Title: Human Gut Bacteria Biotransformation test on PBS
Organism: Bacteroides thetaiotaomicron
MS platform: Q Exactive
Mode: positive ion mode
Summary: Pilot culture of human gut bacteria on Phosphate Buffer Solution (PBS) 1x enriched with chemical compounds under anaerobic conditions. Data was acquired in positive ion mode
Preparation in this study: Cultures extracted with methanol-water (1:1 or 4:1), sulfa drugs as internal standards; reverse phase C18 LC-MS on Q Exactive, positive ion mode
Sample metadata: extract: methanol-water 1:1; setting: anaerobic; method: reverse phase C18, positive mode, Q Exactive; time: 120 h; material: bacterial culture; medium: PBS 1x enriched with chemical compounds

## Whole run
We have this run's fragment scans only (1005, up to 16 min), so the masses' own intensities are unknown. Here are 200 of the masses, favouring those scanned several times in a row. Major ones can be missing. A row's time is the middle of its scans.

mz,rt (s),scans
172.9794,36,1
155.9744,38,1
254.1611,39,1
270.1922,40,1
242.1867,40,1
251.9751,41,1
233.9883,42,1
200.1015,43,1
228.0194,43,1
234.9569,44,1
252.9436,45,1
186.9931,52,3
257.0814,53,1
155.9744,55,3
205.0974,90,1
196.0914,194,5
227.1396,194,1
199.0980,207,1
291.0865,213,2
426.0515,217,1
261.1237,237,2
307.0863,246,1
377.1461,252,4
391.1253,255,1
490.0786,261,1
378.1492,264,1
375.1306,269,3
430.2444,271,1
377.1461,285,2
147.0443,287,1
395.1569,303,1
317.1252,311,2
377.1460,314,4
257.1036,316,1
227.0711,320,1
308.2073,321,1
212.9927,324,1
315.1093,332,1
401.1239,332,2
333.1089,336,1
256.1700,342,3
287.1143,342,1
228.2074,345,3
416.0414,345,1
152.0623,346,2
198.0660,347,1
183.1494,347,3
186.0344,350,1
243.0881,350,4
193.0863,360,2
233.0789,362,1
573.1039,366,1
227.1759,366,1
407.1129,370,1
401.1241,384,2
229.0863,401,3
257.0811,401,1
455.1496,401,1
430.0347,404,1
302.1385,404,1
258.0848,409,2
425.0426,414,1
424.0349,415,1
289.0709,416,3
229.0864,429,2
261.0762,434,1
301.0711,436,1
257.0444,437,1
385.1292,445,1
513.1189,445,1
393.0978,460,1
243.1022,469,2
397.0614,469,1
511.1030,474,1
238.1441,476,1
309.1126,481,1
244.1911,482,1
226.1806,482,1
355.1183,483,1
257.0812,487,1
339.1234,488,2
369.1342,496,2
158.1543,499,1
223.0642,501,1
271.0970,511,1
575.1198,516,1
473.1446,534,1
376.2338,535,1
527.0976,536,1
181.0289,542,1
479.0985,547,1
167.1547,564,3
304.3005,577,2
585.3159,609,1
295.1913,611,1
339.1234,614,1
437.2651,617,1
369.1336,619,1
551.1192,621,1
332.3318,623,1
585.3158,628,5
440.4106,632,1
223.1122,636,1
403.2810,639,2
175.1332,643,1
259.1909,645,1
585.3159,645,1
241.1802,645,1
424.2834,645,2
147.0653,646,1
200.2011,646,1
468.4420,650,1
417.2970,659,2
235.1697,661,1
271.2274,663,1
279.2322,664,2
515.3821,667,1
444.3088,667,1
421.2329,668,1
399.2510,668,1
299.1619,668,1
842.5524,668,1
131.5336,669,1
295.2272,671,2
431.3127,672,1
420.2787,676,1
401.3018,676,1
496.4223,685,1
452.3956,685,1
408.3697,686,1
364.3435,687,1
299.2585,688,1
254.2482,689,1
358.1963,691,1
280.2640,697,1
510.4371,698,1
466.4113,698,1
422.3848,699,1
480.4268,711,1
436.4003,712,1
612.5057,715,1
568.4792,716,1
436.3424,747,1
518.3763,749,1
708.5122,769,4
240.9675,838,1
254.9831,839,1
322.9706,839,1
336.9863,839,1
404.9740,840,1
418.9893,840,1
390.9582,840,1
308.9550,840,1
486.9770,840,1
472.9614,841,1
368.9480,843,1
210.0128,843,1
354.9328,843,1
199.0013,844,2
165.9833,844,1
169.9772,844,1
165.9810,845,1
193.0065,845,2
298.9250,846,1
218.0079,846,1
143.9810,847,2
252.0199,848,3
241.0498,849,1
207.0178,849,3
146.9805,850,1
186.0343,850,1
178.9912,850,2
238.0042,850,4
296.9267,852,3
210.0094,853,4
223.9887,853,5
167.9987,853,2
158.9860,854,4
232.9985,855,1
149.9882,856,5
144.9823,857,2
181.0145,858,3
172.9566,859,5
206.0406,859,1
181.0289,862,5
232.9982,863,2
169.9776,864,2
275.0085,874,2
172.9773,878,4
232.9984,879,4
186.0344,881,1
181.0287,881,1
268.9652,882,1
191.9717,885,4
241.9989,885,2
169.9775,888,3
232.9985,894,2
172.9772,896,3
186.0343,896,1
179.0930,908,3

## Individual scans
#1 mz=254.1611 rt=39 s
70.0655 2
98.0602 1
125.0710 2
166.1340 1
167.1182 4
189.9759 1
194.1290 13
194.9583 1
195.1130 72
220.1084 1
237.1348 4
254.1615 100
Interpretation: [M+H]+ of C11H19N5O2; a weak lead is Verpacamide A, NC(N)=NCCCC1NC(=O)C2CCCN2C1=O or something close to it. Class: Carboxylic acids and derivatives.
Peaks: 167.1182: C9H15N2O+ (loss of C2H5N3O) | 194.1290: C10H16N3O+ (loss of CH4N2O) | 195.1130: C10H15N2O2+ (loss of CH5N3) | 237.1348: C11H17N4O2+ (loss of NH3) | 254.1615: precursor

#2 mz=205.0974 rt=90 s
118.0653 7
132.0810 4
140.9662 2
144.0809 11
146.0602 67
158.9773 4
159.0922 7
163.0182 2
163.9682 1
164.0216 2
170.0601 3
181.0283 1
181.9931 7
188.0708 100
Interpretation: Neutral formula C11H12N2O2 ([M+H]+); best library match Tryptophan, SMILES NC(Cc1c[nH]c2ccccc12)C(=O)O. The spectrum does not separate it from O=C(O)CNCc1c[nH]c2ccccc12. Compound class: Indoles and derivatives.
Peaks: 118.0653: C8H8N+ (loss of C3H5NO2) | 132.0810: C9H10N+ (loss of C2H3NO2) | 144.0809: C10H10N+ (loss of CH3NO2) | 146.0602: C9H8NO+ (loss of C2H5NO) | 159.0922: C10H11N2+ (loss of CH2O2) | 170.0601: C11H8NO+ (loss of H2O + NH3) | 188.0708: C11H10NO2+ (loss of NH3)

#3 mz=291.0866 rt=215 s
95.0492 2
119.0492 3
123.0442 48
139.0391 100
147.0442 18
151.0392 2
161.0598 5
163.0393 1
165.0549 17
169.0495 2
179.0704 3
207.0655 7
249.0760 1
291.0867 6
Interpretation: [M+H]+ of epicatechin (C15H14O6); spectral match. Oc1cc(O)c2c(c1)OC(c1ccc(O)c(O)c1)C(O)C2 Ambiguous: 3`,4,4`,5,7-Pentahydroxyflavan (Oc1cc(O)c2c(c1)OC(c1ccc(O)c(O)c1)CC2O) fits too. Class: Phenylpropanoids and polyketides / Flavonoids.
Peaks: 95.0492: C6H7O+ (loss of C9H8O5) | 119.0492: C8H7O+ (loss of C7H8O5) | 123.0442: C7H7O2+ (loss of C8H8O4) | 139.0391: C7H7O3+ (loss of C8H8O3) | 147.0442: C9H7O2+ (loss of C6H8O4) | 151.0392: C8H7O3+ (loss of C7H8O3) | 161.0598: C10H9O2+ (loss of C5H6O4) | 163.0393: C9H7O3+ (loss of C6H8O3) | 165.0549: C9H9O3+ (loss of C6H6O3) | 169.0495: C8H9O4+ (loss of C7H6O2) | 179.0704: C10H11O3+ (loss of C5H4O3) | 207.0655: C11H11O4+ (loss of C4H4O2) | 249.0760: C13H13O5+ (loss of C2H2O) | 291.0867: precursor

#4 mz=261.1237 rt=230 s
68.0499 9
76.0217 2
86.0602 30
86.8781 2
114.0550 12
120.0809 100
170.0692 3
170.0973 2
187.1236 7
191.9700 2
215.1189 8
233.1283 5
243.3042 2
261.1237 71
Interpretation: [M+H]+ of C14H16N2O3; probably cyclo(-L-Phe-D-6-Hyp), O=C1C(Cc2ccccc2)N=C(O)C2(O)CCCN12 or a near isomer. Class: Carboxylic acids and derivatives.
Peaks: 68.0499: C4H6N+ (loss of C10H11NO3) | 86.0602: C4H8NO+ (loss of C10H9NO2) | 114.0550: C5H8NO2+ (loss of C9H9NO) | 120.0809: C8H10N+ (loss of C6H7NO3) | 187.1236: C12H15N2+ (loss of C2H2O3) | 215.1189: C13H15N2O+ (loss of CH2O2) | 233.1283: C13H17N2O2+ (loss of CO) | 261.1237: precursor

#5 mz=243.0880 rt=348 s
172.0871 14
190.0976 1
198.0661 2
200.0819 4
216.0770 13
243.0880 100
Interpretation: Putatively lumichrome (C12H10N4O2, [M+H]+): Cc1cc2nc3nc(O)nc(O)c3nc2cc1C. (Pteridines and derivatives).
Peaks: 172.0871: C10H10N3+ (loss of C2HNO2) | 198.0661: C11H8N3O+ (loss of CH3NO) | 200.0819: C11H10N3O+ (loss of HNCO) | 216.0770: C11H10N3O2+ (loss of HCN) | 243.0880: precursor

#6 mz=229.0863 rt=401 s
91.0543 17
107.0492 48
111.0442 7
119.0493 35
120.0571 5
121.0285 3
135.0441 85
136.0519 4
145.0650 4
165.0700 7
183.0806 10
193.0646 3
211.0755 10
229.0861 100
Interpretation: [M+H]+ of C14H12O3, probably O=C1C=C(C=Cc2ccc(O)cc2)C=C(O)C1. Class: Stilbenes.
Peaks: 91.0543: C7H7+ benzyl/tropylium | 107.0492: C7H7O+ (loss of C7H6O2) | 111.0442: C6H7O2+ (loss of C8H6O) | 119.0493: C8H7O+ (loss of C6H6O2) | 135.0441: C8H7O2+ (loss of C6H6O) | 145.0650: C10H9O+ (loss of C4H4O2) | 165.0700: C13H9+ (loss of CH2O2 + H2O) | 183.0806: C13H11O+ (loss of CH2O2) | 211.0755: C14H11O2+ (loss of H2O) | 229.0861: precursor
Ranked candidates for C14H12O3 [M+H]+: O=C1C=C(C=Cc2ccc(O)cc2)C=C(O)C1, p=0.75 | none of these, p=0.25

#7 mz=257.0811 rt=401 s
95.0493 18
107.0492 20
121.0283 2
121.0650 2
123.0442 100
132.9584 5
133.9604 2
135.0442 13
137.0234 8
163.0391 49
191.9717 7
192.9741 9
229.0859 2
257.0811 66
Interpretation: Dihydrodaidzein, C15H12O4, [M+H]+, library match (level 2). SMILES O=C1c2ccc(O)cc2OCC1c1ccc(O)cc1. (Phenylpropanoids and polyketides / Isoflavonoids).
Peaks: 95.0493: C6H7O+ (loss of C9H6O3) | 107.0492: C7H7O+ (loss of C8H6O3) | 121.0283: C7H5O2+ (loss of C8H8O2) | 121.0650: C8H9O+ (loss of C7H4O3) | 123.0442: C7H7O2+ (loss of C8H6O2) | 135.0442: C8H7O2+ (loss of C7H6O2) | 137.0234: C7H5O3+ (loss of C8H8O) | 163.0391: C9H7O3+ (loss of C6H6O) | 229.0859: C14H13O3+ (loss of CO) | 257.0811: precursor

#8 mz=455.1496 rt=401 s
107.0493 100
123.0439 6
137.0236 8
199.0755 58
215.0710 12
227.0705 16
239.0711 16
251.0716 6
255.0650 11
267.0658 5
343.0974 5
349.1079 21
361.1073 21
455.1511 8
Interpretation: epsilon-viniferin, C28H22O6, [M+H]+, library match (level 2). SMILES Oc1ccc(C=Cc2cc(O)cc3c2C(c2cc(O)cc(O)c2)C(c2ccc(O)cc2)O3)cc1 Stereochemistry is not determined. Belongs to Phenylpropanoids and polyketides > 2-arylbenzofuran flavonoids.
Peaks: 107.0493: C7H7O+ | 123.0439: C7H7O2+ | 137.0236: C7H5O3+ | 199.0755: C13H11O2+ | 215.0710: C13H11O3+ | 227.0705: C14H11O3+ | 239.0711: C15H11O3+ | 255.0650: C15H11O4+ | 267.0658: C16H11O4+ (loss of C12H12O2) | 343.0974: C22H15O4+ (loss of C6H8O2) | 349.1079: C21H17O5+ (loss of C7H6O) | 361.1073: C22H17O5+ (loss of C6H6O) | 455.1511: precursor

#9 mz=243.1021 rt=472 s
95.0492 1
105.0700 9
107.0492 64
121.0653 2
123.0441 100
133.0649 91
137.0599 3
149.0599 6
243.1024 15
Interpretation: [M+H]+, C15H14O3, Oc1ccc(C2COc3cc(O)ccc3C2)cc1, Equol [level 2]. (Isoflavonoids).
Peaks: 105.0700: C8H9+ (loss of C7H6O3) | 107.0492: C7H7O+ hydroxybenzyl | 121.0653: C8H9O+ (loss of C7H6O2) | 123.0441: C7H7O2+ (loss of C8H8O) | 133.0649: C9H9O+ (loss of C6H6O2) | 137.0599: C8H9O2+ (loss of C7H6O) | 149.0599: C9H9O2+ (loss of C6H6O) | 243.1024: precursor

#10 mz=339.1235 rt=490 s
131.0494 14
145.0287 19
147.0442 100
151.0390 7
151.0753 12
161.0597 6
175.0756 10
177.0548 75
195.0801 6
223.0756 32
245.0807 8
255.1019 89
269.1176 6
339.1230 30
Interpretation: Putatively Demethoxycurcumin (C20H18O5, [M+H]+): COc1cc(C=CC(=O)CC(=O)C=Cc2ccc(O)cc2)ccc1O. Class: Phenylpropanoids and polyketides / Diarylheptanoids.
Peaks: 131.0494: C9H7O+ | 145.0287: C9H5O2+ (loss of C11H14O3) | 147.0442: C9H7O2+ coumaroyl acylium | 151.0390: C8H7O3+ (loss of C12H12O2) | 151.0753: C9H11O2+ (loss of C11H8O3) | 161.0597: C10H9O2+ (loss of C10H10O3) | 175.0756: C11H11O2+ (loss of C9H8O3) | 177.0548: C10H9O3+ feruloyl acylium | 195.0801: C14H11O+ (loss of C6H8O4) | 223.0756: C15H11O2+ (loss of C5H8O3) | 255.1019: C16H15O3+ (loss of C4H4O2) | 269.1176: C17H17O3+ (loss of C3H2O2) | 339.1230: precursor

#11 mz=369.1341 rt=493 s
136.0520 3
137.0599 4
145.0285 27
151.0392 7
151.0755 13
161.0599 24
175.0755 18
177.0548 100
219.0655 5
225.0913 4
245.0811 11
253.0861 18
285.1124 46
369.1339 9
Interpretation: Neutral formula C21H20O6 ([M+H]+); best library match curcumin, SMILES COc1cc(C=CC(=O)CC(=O)C=Cc2ccc(O)c(OC)c2)ccc1O. Alternative with the same formula: COc1ccc(C=CC(=O)CC(=O)C=Cc2cccc(O)c2OC)cc1O. (Phenylpropanoids and polyketides / Diarylheptanoids).
Peaks: 137.0599: C8H9O2+ | 145.0285: C9H5O2+ | 151.0392: C8H7O3+ | 151.0755: C9H11O2+ | 161.0599: C10H9O2+ | 175.0755: C11H11O2+ (loss of C10H10O4) | 177.0548: C10H9O3+ (loss of C11H12O3) | 219.0655: C12H11O4+ (loss of C9H10O2) | 225.0913: C15H13O2+ (loss of C6H8O4) | 245.0811: C14H13O4+ (loss of C7H8O2) | 253.0861: C16H13O3+ (loss of C5H8O3) | 285.1124: C17H17O4+ (loss of C4H4O2) | 369.1339: precursor

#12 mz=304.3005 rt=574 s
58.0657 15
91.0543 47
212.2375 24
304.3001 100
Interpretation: Benzododecinium, CCCCCCCCCCCC[N+](C)(C)Cc1ccccc1 or a close isomer (C21H38N, [M]+). Class: Benzene and substituted derivatives.
Peaks: 58.0657: C3H8N+ | 91.0543: C7H7+ | 212.2375: C14H30N+ (loss of C7H8) | 304.3001: precursor

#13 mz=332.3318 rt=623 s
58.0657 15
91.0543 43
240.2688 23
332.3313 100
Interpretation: Benzyl-dimethyl-tetradecylammonium, CCCCCCCCCCCCCC[N+](C)(C)Cc1ccccc1 or a close isomer (C23H42N, [M]+). Class: Benzene and substituted derivatives.
Peaks: 58.0657: C3H8N+ | 91.0543: C7H7+ | 240.2688: C16H34N+ (loss of C7H8) | 332.3313: precursor

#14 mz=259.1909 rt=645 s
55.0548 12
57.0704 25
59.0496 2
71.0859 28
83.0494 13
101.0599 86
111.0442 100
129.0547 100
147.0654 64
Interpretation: [M+H]+ of C14H26O4; probably Mono(2-ethylhexyl) adipate, CCCCC(CC)COC(=O)CCCCC(=O)O or a near isomer. Class: Fatty Acyls.
Peaks: 55.0548: C4H7+ | 57.0704: C4H9+ | 71.0859: C5H11+ (loss of C9H16O4) | 83.0494: C5H7O+ (loss of C9H20O3) | 101.0599: C5H9O2+ (loss of C9H18O2) | 111.0442: C6H7O2+ | 129.0547: C6H9O3+ (loss of C8H18O) | 147.0654: C6H11O4+ (loss of C8H16)
Ranked candidates for C14H26O4 [M+H]+: Mono(2-ethylhexyl) adipate, CCCCC(CC)COC(=O)CCCCC(=O)O, p=0.40 | Diisobutyl adipate, CC(C)COC(=O)CCCCC(=O)OCC(C)C, p=0.04 | none of these, p=0.56

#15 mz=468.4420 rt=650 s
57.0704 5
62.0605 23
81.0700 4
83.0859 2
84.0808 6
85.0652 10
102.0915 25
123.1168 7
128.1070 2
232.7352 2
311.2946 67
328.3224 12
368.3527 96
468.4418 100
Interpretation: [M+H]+ of C29H57NO3; probably CCCCCCCCCCCCCCCCCC(=O)OCCN1C(C)(C)CC(O)CC1(C)C or a near isomer. Class: Fatty Acyls.
Peaks: 57.0704: C4H9+ | 62.0605: C2H8NO+ | 84.0808: C5H10N+ | 85.0652: C5H9O+ | 102.0915: C5H12NO+ | 123.1168: C9H15+ | 311.2946: C20H39O2+ (loss of C9H19NO) | 328.3224: C20H42NO2+ (loss of C9H16O) | 368.3527: C23H46NO2+ (loss of C6H12O) | 468.4418: precursor

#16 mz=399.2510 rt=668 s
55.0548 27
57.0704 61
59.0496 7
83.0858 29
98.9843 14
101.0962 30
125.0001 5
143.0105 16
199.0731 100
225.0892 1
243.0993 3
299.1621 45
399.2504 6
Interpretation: C18H39O7P, seen as [M+H]+; assigned to Tri(butoxyethyl)phosphate, CCCCOCCOP(=O)(OCCOCCCC)OCCOCCCC. Class: Organic phosphoric acids and derivatives.
Peaks: 55.0548: C4H7+ | 57.0704: C4H9+ | 59.0496: C3H7O+ | 83.0858: C6H11+ | 98.9843: H4O4P+ | 101.0962: C6H13O+ | 125.0001: C2H6O4P+ | 143.0105: C2H8O5P+ | 199.0731: C6H16O5P+ | 299.1621: C12H28O6P+ (loss of C6H12O) | 399.2504: precursor
Ranked candidates for C18H39O7P [M+H]+: Tri(butoxyethyl)phosphate, CCCCOCCOP(=O)(OCCOCCCC)OCCOCCCC, p=0.97 | none of these, p=0.03

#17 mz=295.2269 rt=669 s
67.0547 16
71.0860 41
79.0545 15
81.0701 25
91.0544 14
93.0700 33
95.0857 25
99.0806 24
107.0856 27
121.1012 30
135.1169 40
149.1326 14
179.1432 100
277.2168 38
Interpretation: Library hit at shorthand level: FA 18:3;O | C18H30O3 | [M+H]+. Belongs to fatty acid.
Peaks: 67.0547: C5H7+ | 71.0860: C5H11+ | 79.0545: C6H7+ | 81.0701: C6H9+ | 91.0544: C7H7+ | 93.0700: C7H9+ | 95.0857: C7H11+ | 99.0806: C6H11O+ (loss of C12H20O2) | 107.0856: C8H11+ (loss of C10H20O3) | 121.1012: C9H13+ (loss of C9H18O3) | 135.1169: C10H15+ (loss of C8H16O3) | 149.1326: C11H17+ (loss of C7H14O3) | 179.1432: C12H19O+ (loss of C6H12O2) | 277.2168: C18H29O2+ (loss of H2O)

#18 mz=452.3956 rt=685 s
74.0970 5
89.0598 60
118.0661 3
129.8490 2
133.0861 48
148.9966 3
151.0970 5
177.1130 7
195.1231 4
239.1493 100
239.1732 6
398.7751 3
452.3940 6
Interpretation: [M+NH4]+ of C24H50O6; probably CCCCCCCCCCCCCCOCCOCCOCCOCCOCCO or a near isomer. Class: Organooxygen compounds.
Peaks: 151.0970: C6H15O4+ | 239.1493: C10H23O6+ | 452.3940: precursor

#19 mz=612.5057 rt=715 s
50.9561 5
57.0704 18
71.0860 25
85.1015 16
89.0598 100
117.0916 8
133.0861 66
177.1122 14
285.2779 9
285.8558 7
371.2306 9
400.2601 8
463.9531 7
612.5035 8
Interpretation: [M+NH4]+ of C32H66O9; a weak lead is CCCCCCCCCCCCCCCCOCCOCCOCCOCCOCCOCCOCCOCCO or something close to it. Class: Organooxygen compounds.
Peaks: 57.0704: C4H9+ | 71.0860: C5H11+ | 85.1015: C6H13+ | 117.0916: C6H13O2+ | 612.5035: precursor

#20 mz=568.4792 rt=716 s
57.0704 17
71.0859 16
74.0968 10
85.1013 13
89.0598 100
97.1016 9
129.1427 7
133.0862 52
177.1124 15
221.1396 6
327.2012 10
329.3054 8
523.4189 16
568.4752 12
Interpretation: [M+NH4]+ of C30H62O8; a weak lead is CCCCCCCCCCCCCCCCOCCOCCOCCOCCOCCOCCOCCO or something close to it. Class: Organooxygen compounds.
Peaks: 57.0704: C4H9+ | 71.0859: C5H11+ | 85.1013: C6H13+ | 97.1016: C7H13+ | 327.2012: C14H31O8+ | 568.4752: precursor

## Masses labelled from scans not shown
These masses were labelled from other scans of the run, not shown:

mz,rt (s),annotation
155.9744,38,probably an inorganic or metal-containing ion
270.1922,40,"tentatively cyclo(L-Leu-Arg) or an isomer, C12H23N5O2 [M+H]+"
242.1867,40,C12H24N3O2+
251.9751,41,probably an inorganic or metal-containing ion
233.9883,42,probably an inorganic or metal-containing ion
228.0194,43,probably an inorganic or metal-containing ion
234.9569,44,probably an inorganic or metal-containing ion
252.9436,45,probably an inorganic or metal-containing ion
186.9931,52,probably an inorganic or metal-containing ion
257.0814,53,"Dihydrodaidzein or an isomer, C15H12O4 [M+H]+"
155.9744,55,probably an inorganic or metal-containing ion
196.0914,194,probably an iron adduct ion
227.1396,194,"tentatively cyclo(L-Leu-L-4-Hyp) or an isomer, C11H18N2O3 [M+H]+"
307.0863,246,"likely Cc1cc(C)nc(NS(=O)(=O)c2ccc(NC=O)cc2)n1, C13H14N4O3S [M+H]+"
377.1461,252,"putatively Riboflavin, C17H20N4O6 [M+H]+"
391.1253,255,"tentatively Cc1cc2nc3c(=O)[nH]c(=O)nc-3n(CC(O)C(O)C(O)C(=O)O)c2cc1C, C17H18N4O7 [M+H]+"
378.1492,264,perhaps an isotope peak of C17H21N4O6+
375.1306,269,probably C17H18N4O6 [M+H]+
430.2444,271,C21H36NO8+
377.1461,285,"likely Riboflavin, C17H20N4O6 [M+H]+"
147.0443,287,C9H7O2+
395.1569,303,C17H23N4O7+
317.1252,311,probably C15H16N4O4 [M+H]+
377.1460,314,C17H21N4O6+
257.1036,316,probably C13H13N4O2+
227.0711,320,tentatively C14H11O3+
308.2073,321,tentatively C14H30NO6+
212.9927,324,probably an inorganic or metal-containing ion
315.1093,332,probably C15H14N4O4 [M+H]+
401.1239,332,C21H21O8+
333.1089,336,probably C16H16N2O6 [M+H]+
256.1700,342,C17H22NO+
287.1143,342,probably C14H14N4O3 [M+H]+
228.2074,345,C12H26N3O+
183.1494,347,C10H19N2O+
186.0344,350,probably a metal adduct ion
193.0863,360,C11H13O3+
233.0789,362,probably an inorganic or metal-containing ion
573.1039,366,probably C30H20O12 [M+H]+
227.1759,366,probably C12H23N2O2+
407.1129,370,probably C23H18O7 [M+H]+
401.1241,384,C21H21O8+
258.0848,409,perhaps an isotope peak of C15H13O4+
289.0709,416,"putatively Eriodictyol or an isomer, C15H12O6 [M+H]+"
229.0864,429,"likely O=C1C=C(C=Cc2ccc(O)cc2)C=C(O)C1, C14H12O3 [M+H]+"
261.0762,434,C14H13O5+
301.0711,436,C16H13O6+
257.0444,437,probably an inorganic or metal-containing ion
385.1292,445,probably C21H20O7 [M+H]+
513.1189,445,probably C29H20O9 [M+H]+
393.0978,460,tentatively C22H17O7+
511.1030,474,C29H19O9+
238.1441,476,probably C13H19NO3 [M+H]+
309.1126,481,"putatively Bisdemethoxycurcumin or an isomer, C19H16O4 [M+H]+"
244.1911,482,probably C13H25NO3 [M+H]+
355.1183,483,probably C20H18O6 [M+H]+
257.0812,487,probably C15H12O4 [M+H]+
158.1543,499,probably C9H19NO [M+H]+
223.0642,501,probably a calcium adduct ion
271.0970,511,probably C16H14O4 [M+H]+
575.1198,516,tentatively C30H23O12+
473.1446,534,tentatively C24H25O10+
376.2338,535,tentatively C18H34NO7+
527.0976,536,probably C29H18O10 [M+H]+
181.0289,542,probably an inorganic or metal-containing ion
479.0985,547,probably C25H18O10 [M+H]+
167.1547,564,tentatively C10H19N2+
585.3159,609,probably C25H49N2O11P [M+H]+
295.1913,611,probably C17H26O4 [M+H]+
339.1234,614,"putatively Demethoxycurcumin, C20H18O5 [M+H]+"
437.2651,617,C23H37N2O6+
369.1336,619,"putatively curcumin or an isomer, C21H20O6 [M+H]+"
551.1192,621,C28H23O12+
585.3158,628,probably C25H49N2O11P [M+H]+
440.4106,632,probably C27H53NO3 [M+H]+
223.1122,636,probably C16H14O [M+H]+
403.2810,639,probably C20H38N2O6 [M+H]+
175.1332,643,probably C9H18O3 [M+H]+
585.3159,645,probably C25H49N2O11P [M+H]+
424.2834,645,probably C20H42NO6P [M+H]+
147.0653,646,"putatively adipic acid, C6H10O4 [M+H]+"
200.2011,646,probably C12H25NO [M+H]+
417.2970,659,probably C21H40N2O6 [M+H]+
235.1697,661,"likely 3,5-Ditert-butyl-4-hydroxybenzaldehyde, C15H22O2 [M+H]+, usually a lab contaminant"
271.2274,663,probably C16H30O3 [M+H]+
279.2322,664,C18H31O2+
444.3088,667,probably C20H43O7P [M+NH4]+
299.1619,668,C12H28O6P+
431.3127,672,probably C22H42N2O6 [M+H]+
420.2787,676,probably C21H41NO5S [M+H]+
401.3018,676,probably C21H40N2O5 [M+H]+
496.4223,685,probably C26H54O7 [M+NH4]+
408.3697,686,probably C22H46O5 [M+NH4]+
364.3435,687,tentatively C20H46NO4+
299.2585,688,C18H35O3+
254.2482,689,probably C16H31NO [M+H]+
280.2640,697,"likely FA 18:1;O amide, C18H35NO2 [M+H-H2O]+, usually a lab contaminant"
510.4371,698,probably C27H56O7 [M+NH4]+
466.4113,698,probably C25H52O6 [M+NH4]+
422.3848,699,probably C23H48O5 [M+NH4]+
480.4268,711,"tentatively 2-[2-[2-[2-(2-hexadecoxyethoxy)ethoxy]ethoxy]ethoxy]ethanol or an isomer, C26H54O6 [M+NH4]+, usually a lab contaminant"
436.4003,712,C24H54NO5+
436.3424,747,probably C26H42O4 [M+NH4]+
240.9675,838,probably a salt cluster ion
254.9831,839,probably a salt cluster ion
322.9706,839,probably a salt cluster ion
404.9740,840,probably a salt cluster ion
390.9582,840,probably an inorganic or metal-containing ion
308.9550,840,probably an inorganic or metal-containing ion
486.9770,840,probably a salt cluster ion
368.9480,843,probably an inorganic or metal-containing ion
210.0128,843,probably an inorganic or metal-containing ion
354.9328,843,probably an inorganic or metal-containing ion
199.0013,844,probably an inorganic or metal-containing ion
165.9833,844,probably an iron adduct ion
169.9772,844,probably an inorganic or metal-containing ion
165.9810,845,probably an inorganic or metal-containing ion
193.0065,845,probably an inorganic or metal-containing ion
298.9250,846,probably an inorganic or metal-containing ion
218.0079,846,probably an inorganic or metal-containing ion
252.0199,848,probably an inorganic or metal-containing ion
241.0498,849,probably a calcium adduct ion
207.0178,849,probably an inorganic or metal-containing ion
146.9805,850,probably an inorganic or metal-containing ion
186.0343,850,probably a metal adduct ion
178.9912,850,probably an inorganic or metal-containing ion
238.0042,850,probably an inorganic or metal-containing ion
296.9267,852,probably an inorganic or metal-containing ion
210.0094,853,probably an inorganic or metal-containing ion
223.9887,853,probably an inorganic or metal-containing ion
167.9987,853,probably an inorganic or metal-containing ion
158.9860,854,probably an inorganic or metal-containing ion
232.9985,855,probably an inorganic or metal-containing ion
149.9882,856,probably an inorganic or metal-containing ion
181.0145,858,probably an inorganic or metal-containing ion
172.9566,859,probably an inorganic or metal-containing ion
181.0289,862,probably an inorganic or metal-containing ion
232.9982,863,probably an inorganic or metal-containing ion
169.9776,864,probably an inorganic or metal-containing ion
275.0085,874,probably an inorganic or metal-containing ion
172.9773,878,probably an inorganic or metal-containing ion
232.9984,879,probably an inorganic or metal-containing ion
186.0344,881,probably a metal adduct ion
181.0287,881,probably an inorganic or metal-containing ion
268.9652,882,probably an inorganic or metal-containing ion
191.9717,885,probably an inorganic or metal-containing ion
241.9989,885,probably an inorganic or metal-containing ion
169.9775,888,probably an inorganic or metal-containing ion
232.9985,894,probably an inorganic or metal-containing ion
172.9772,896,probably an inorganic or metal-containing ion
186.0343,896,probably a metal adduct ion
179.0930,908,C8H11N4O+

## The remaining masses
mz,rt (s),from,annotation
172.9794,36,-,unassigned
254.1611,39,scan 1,"tentatively Verpacamide A or an isomer, C11H19N5O2 [M+H]+"
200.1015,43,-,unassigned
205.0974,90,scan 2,"putatively Tryptophan or an isomer, C11H12N2O2 [M+H]+"
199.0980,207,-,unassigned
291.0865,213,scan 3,"putatively epicatechin or an isomer, C15H14O6 [M+H]+"
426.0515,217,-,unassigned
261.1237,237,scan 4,"likely cyclo(-L-Phe-D-6-Hyp) or an isomer, C14H16N2O3 [M+H]+"
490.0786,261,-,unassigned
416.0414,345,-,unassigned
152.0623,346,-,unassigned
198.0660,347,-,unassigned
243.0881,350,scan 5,"putatively lumichrome, C12H10N4O2 [M+H]+"
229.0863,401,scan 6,"likely O=C1C=C(C=Cc2ccc(O)cc2)C=C(O)C1, C14H12O3 [M+H]+"
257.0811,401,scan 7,"putatively Dihydrodaidzein, C15H12O4 [M+H]+"
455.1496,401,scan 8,"putatively epsilon-viniferin, C28H22O6 [M+H]+"
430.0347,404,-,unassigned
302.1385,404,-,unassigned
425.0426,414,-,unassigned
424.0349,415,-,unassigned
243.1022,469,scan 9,"putatively Equol, C15H14O3 [M+H]+"
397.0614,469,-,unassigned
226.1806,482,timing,probably [M+H-H2O]+ of the molecule that gives 244.1911 (C13H25NO3)
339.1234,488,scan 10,"putatively Demethoxycurcumin, C20H18O5 [M+H]+"
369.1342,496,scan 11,"putatively curcumin or an isomer, C21H20O6 [M+H]+"
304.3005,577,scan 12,"Benzododecinium or an isomer, C21H38N [M]+, usually a lab contaminant"
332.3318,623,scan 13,"Benzyl-dimethyl-tetradecylammonium or an isomer, C23H42N [M]+, usually a lab contaminant"
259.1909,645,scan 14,"likely Mono(2-ethylhexyl) adipate or an isomer, C14H26O4 [M+H]+, usually a lab contaminant"
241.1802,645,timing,"probably [M+H-H2O]+ of the molecule that gives 259.1909 (likely Mono(2-ethylhexyl) adipate or an isomer), usually a lab contaminant"
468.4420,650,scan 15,"likely CCCCCCCCCCCCCCCCCC(=O)OCCN1C(C)(C)CC(O)CC1(C)C or an isomer, C29H57NO3 [M+H]+, usually a lab contaminant"
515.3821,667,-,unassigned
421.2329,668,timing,"probably [M+Na]+ of the molecule that gives 399.2510 (Tri(butoxyethyl)phosphate), usually a lab contaminant"
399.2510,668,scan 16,"Tri(butoxyethyl)phosphate, C18H39O7P [M+H]+, usually a lab contaminant"
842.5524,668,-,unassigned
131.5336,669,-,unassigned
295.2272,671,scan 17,"putatively FA 18:3;O, C18H30O3 [M+H]+"
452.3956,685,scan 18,"likely CCCCCCCCCCCCCCOCCOCCOCCOCCOCCO or an isomer, C24H50O6 [M+NH4]+, usually a lab contaminant"
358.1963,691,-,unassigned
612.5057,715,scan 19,"tentatively CCCCCCCCCCCCCCCCOCCOCCOCCOCCOCCOCCOCCOCCO or an isomer, C32H66O9 [M+NH4]+, usually a lab contaminant"
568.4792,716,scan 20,"tentatively CCCCCCCCCCCCCCCCOCCOCCOCCOCCOCCOCCOCCO or an isomer, C30H62O8 [M+NH4]+, usually a lab contaminant"
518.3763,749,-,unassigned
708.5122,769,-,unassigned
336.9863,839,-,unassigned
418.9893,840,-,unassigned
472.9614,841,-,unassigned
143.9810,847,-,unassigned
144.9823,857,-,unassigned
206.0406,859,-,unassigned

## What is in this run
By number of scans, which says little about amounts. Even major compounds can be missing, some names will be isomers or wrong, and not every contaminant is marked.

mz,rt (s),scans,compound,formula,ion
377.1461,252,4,putatively Riboflavin,C17H20N4O6,[M+H]+
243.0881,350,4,putatively lumichrome,C12H10N4O2,[M+H]+
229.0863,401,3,likely O=C1C=C(C=Cc2ccc(O)cc2)C=C(O)C1,C14H12O3,[M+H]+
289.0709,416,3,putatively Eriodictyol or an isomer,C15H12O6,[M+H]+
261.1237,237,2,likely cyclo(-L-Phe-D-6-Hyp) or an isomer,C14H16N2O3,[M+H]+
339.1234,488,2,putatively Demethoxycurcumin,C20H18O5,[M+H]+
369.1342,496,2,putatively curcumin or an isomer,C21H20O6,[M+H]+
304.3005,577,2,"Benzododecinium or an isomer, usually a lab contaminant",C21H38N,[M]+
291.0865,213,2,putatively epicatechin or an isomer,C15H14O6,[M+H]+
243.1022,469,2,putatively Equol,C15H14O3,[M+H]+
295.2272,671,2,putatively FA 18:3;O,C18H30O3,[M+H]+
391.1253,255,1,tentatively Cc1cc2nc3c(=O)[nH]c(=O)nc-3n(CC(O)C(O)C(O)C(=O)O)c2cc1C,C17H18N4O7,[M+H]+
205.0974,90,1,putatively Tryptophan or an isomer,C11H12N2O2,[M+H]+
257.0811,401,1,putatively Dihydrodaidzein,C15H12O4,[M+H]+
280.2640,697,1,"likely FA 18:1;O amide, usually a lab contaminant",C18H35NO2,[M+H-H2O]+
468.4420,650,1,"likely CCCCCCCCCCCCCCCCCC(=O)OCCN1C(C)(C)CC(O)CC1(C)C or an isomer, usually a lab contaminant",C29H57NO3,[M+H]+
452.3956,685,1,"likely CCCCCCCCCCCCCCOCCOCCOCCOCCOCCO or an isomer, usually a lab contaminant",C24H50O6,[M+NH4]+
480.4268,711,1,"tentatively 2-[2-[2-[2-(2-hexadecoxyethoxy)ethoxy]ethoxy]ethoxy]ethanol or an isomer, usually a lab contaminant",C26H54O6,[M+NH4]+
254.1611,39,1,tentatively Verpacamide A or an isomer,C11H19N5O2,[M+H]+
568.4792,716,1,"tentatively CCCCCCCCCCCCCCCCOCCOCCOCCOCCOCCOCCOCCO or an isomer, usually a lab contaminant",C30H62O8,[M+NH4]+
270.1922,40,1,tentatively cyclo(L-Leu-Arg) or an isomer,C12H23N5O2,[M+H]+
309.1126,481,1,putatively Bisdemethoxycurcumin or an isomer,C19H16O4,[M+H]+
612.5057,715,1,"tentatively CCCCCCCCCCCCCCCCOCCOCCOCCOCCOCCOCCOCCOCCO or an isomer, usually a lab contaminant",C32H66O9,[M+NH4]+
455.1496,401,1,putatively epsilon-viniferin,C28H22O6,[M+H]+
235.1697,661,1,"likely 3,5-Ditert-butyl-4-hydroxybenzaldehyde, usually a lab contaminant",C15H22O2,[M+H]+
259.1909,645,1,"likely Mono(2-ethylhexyl) adipate or an isomer, usually a lab contaminant",C14H26O4,[M+H]+
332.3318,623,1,"Benzyl-dimethyl-tetradecylammonium or an isomer, usually a lab contaminant",C23H42N,[M]+
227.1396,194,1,tentatively cyclo(L-Leu-L-4-Hyp) or an isomer,C11H18N2O3,[M+H]+
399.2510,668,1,"Tri(butoxyethyl)phosphate, usually a lab contaminant",C18H39O7P,[M+H]+
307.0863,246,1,likely Cc1cc(C)nc(NS(=O)(=O)c2ccc(NC=O)cc2)n1,C13H14N4O3S,[M+H]+
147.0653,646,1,putatively adipic acid,C6H10O4,[M+H]+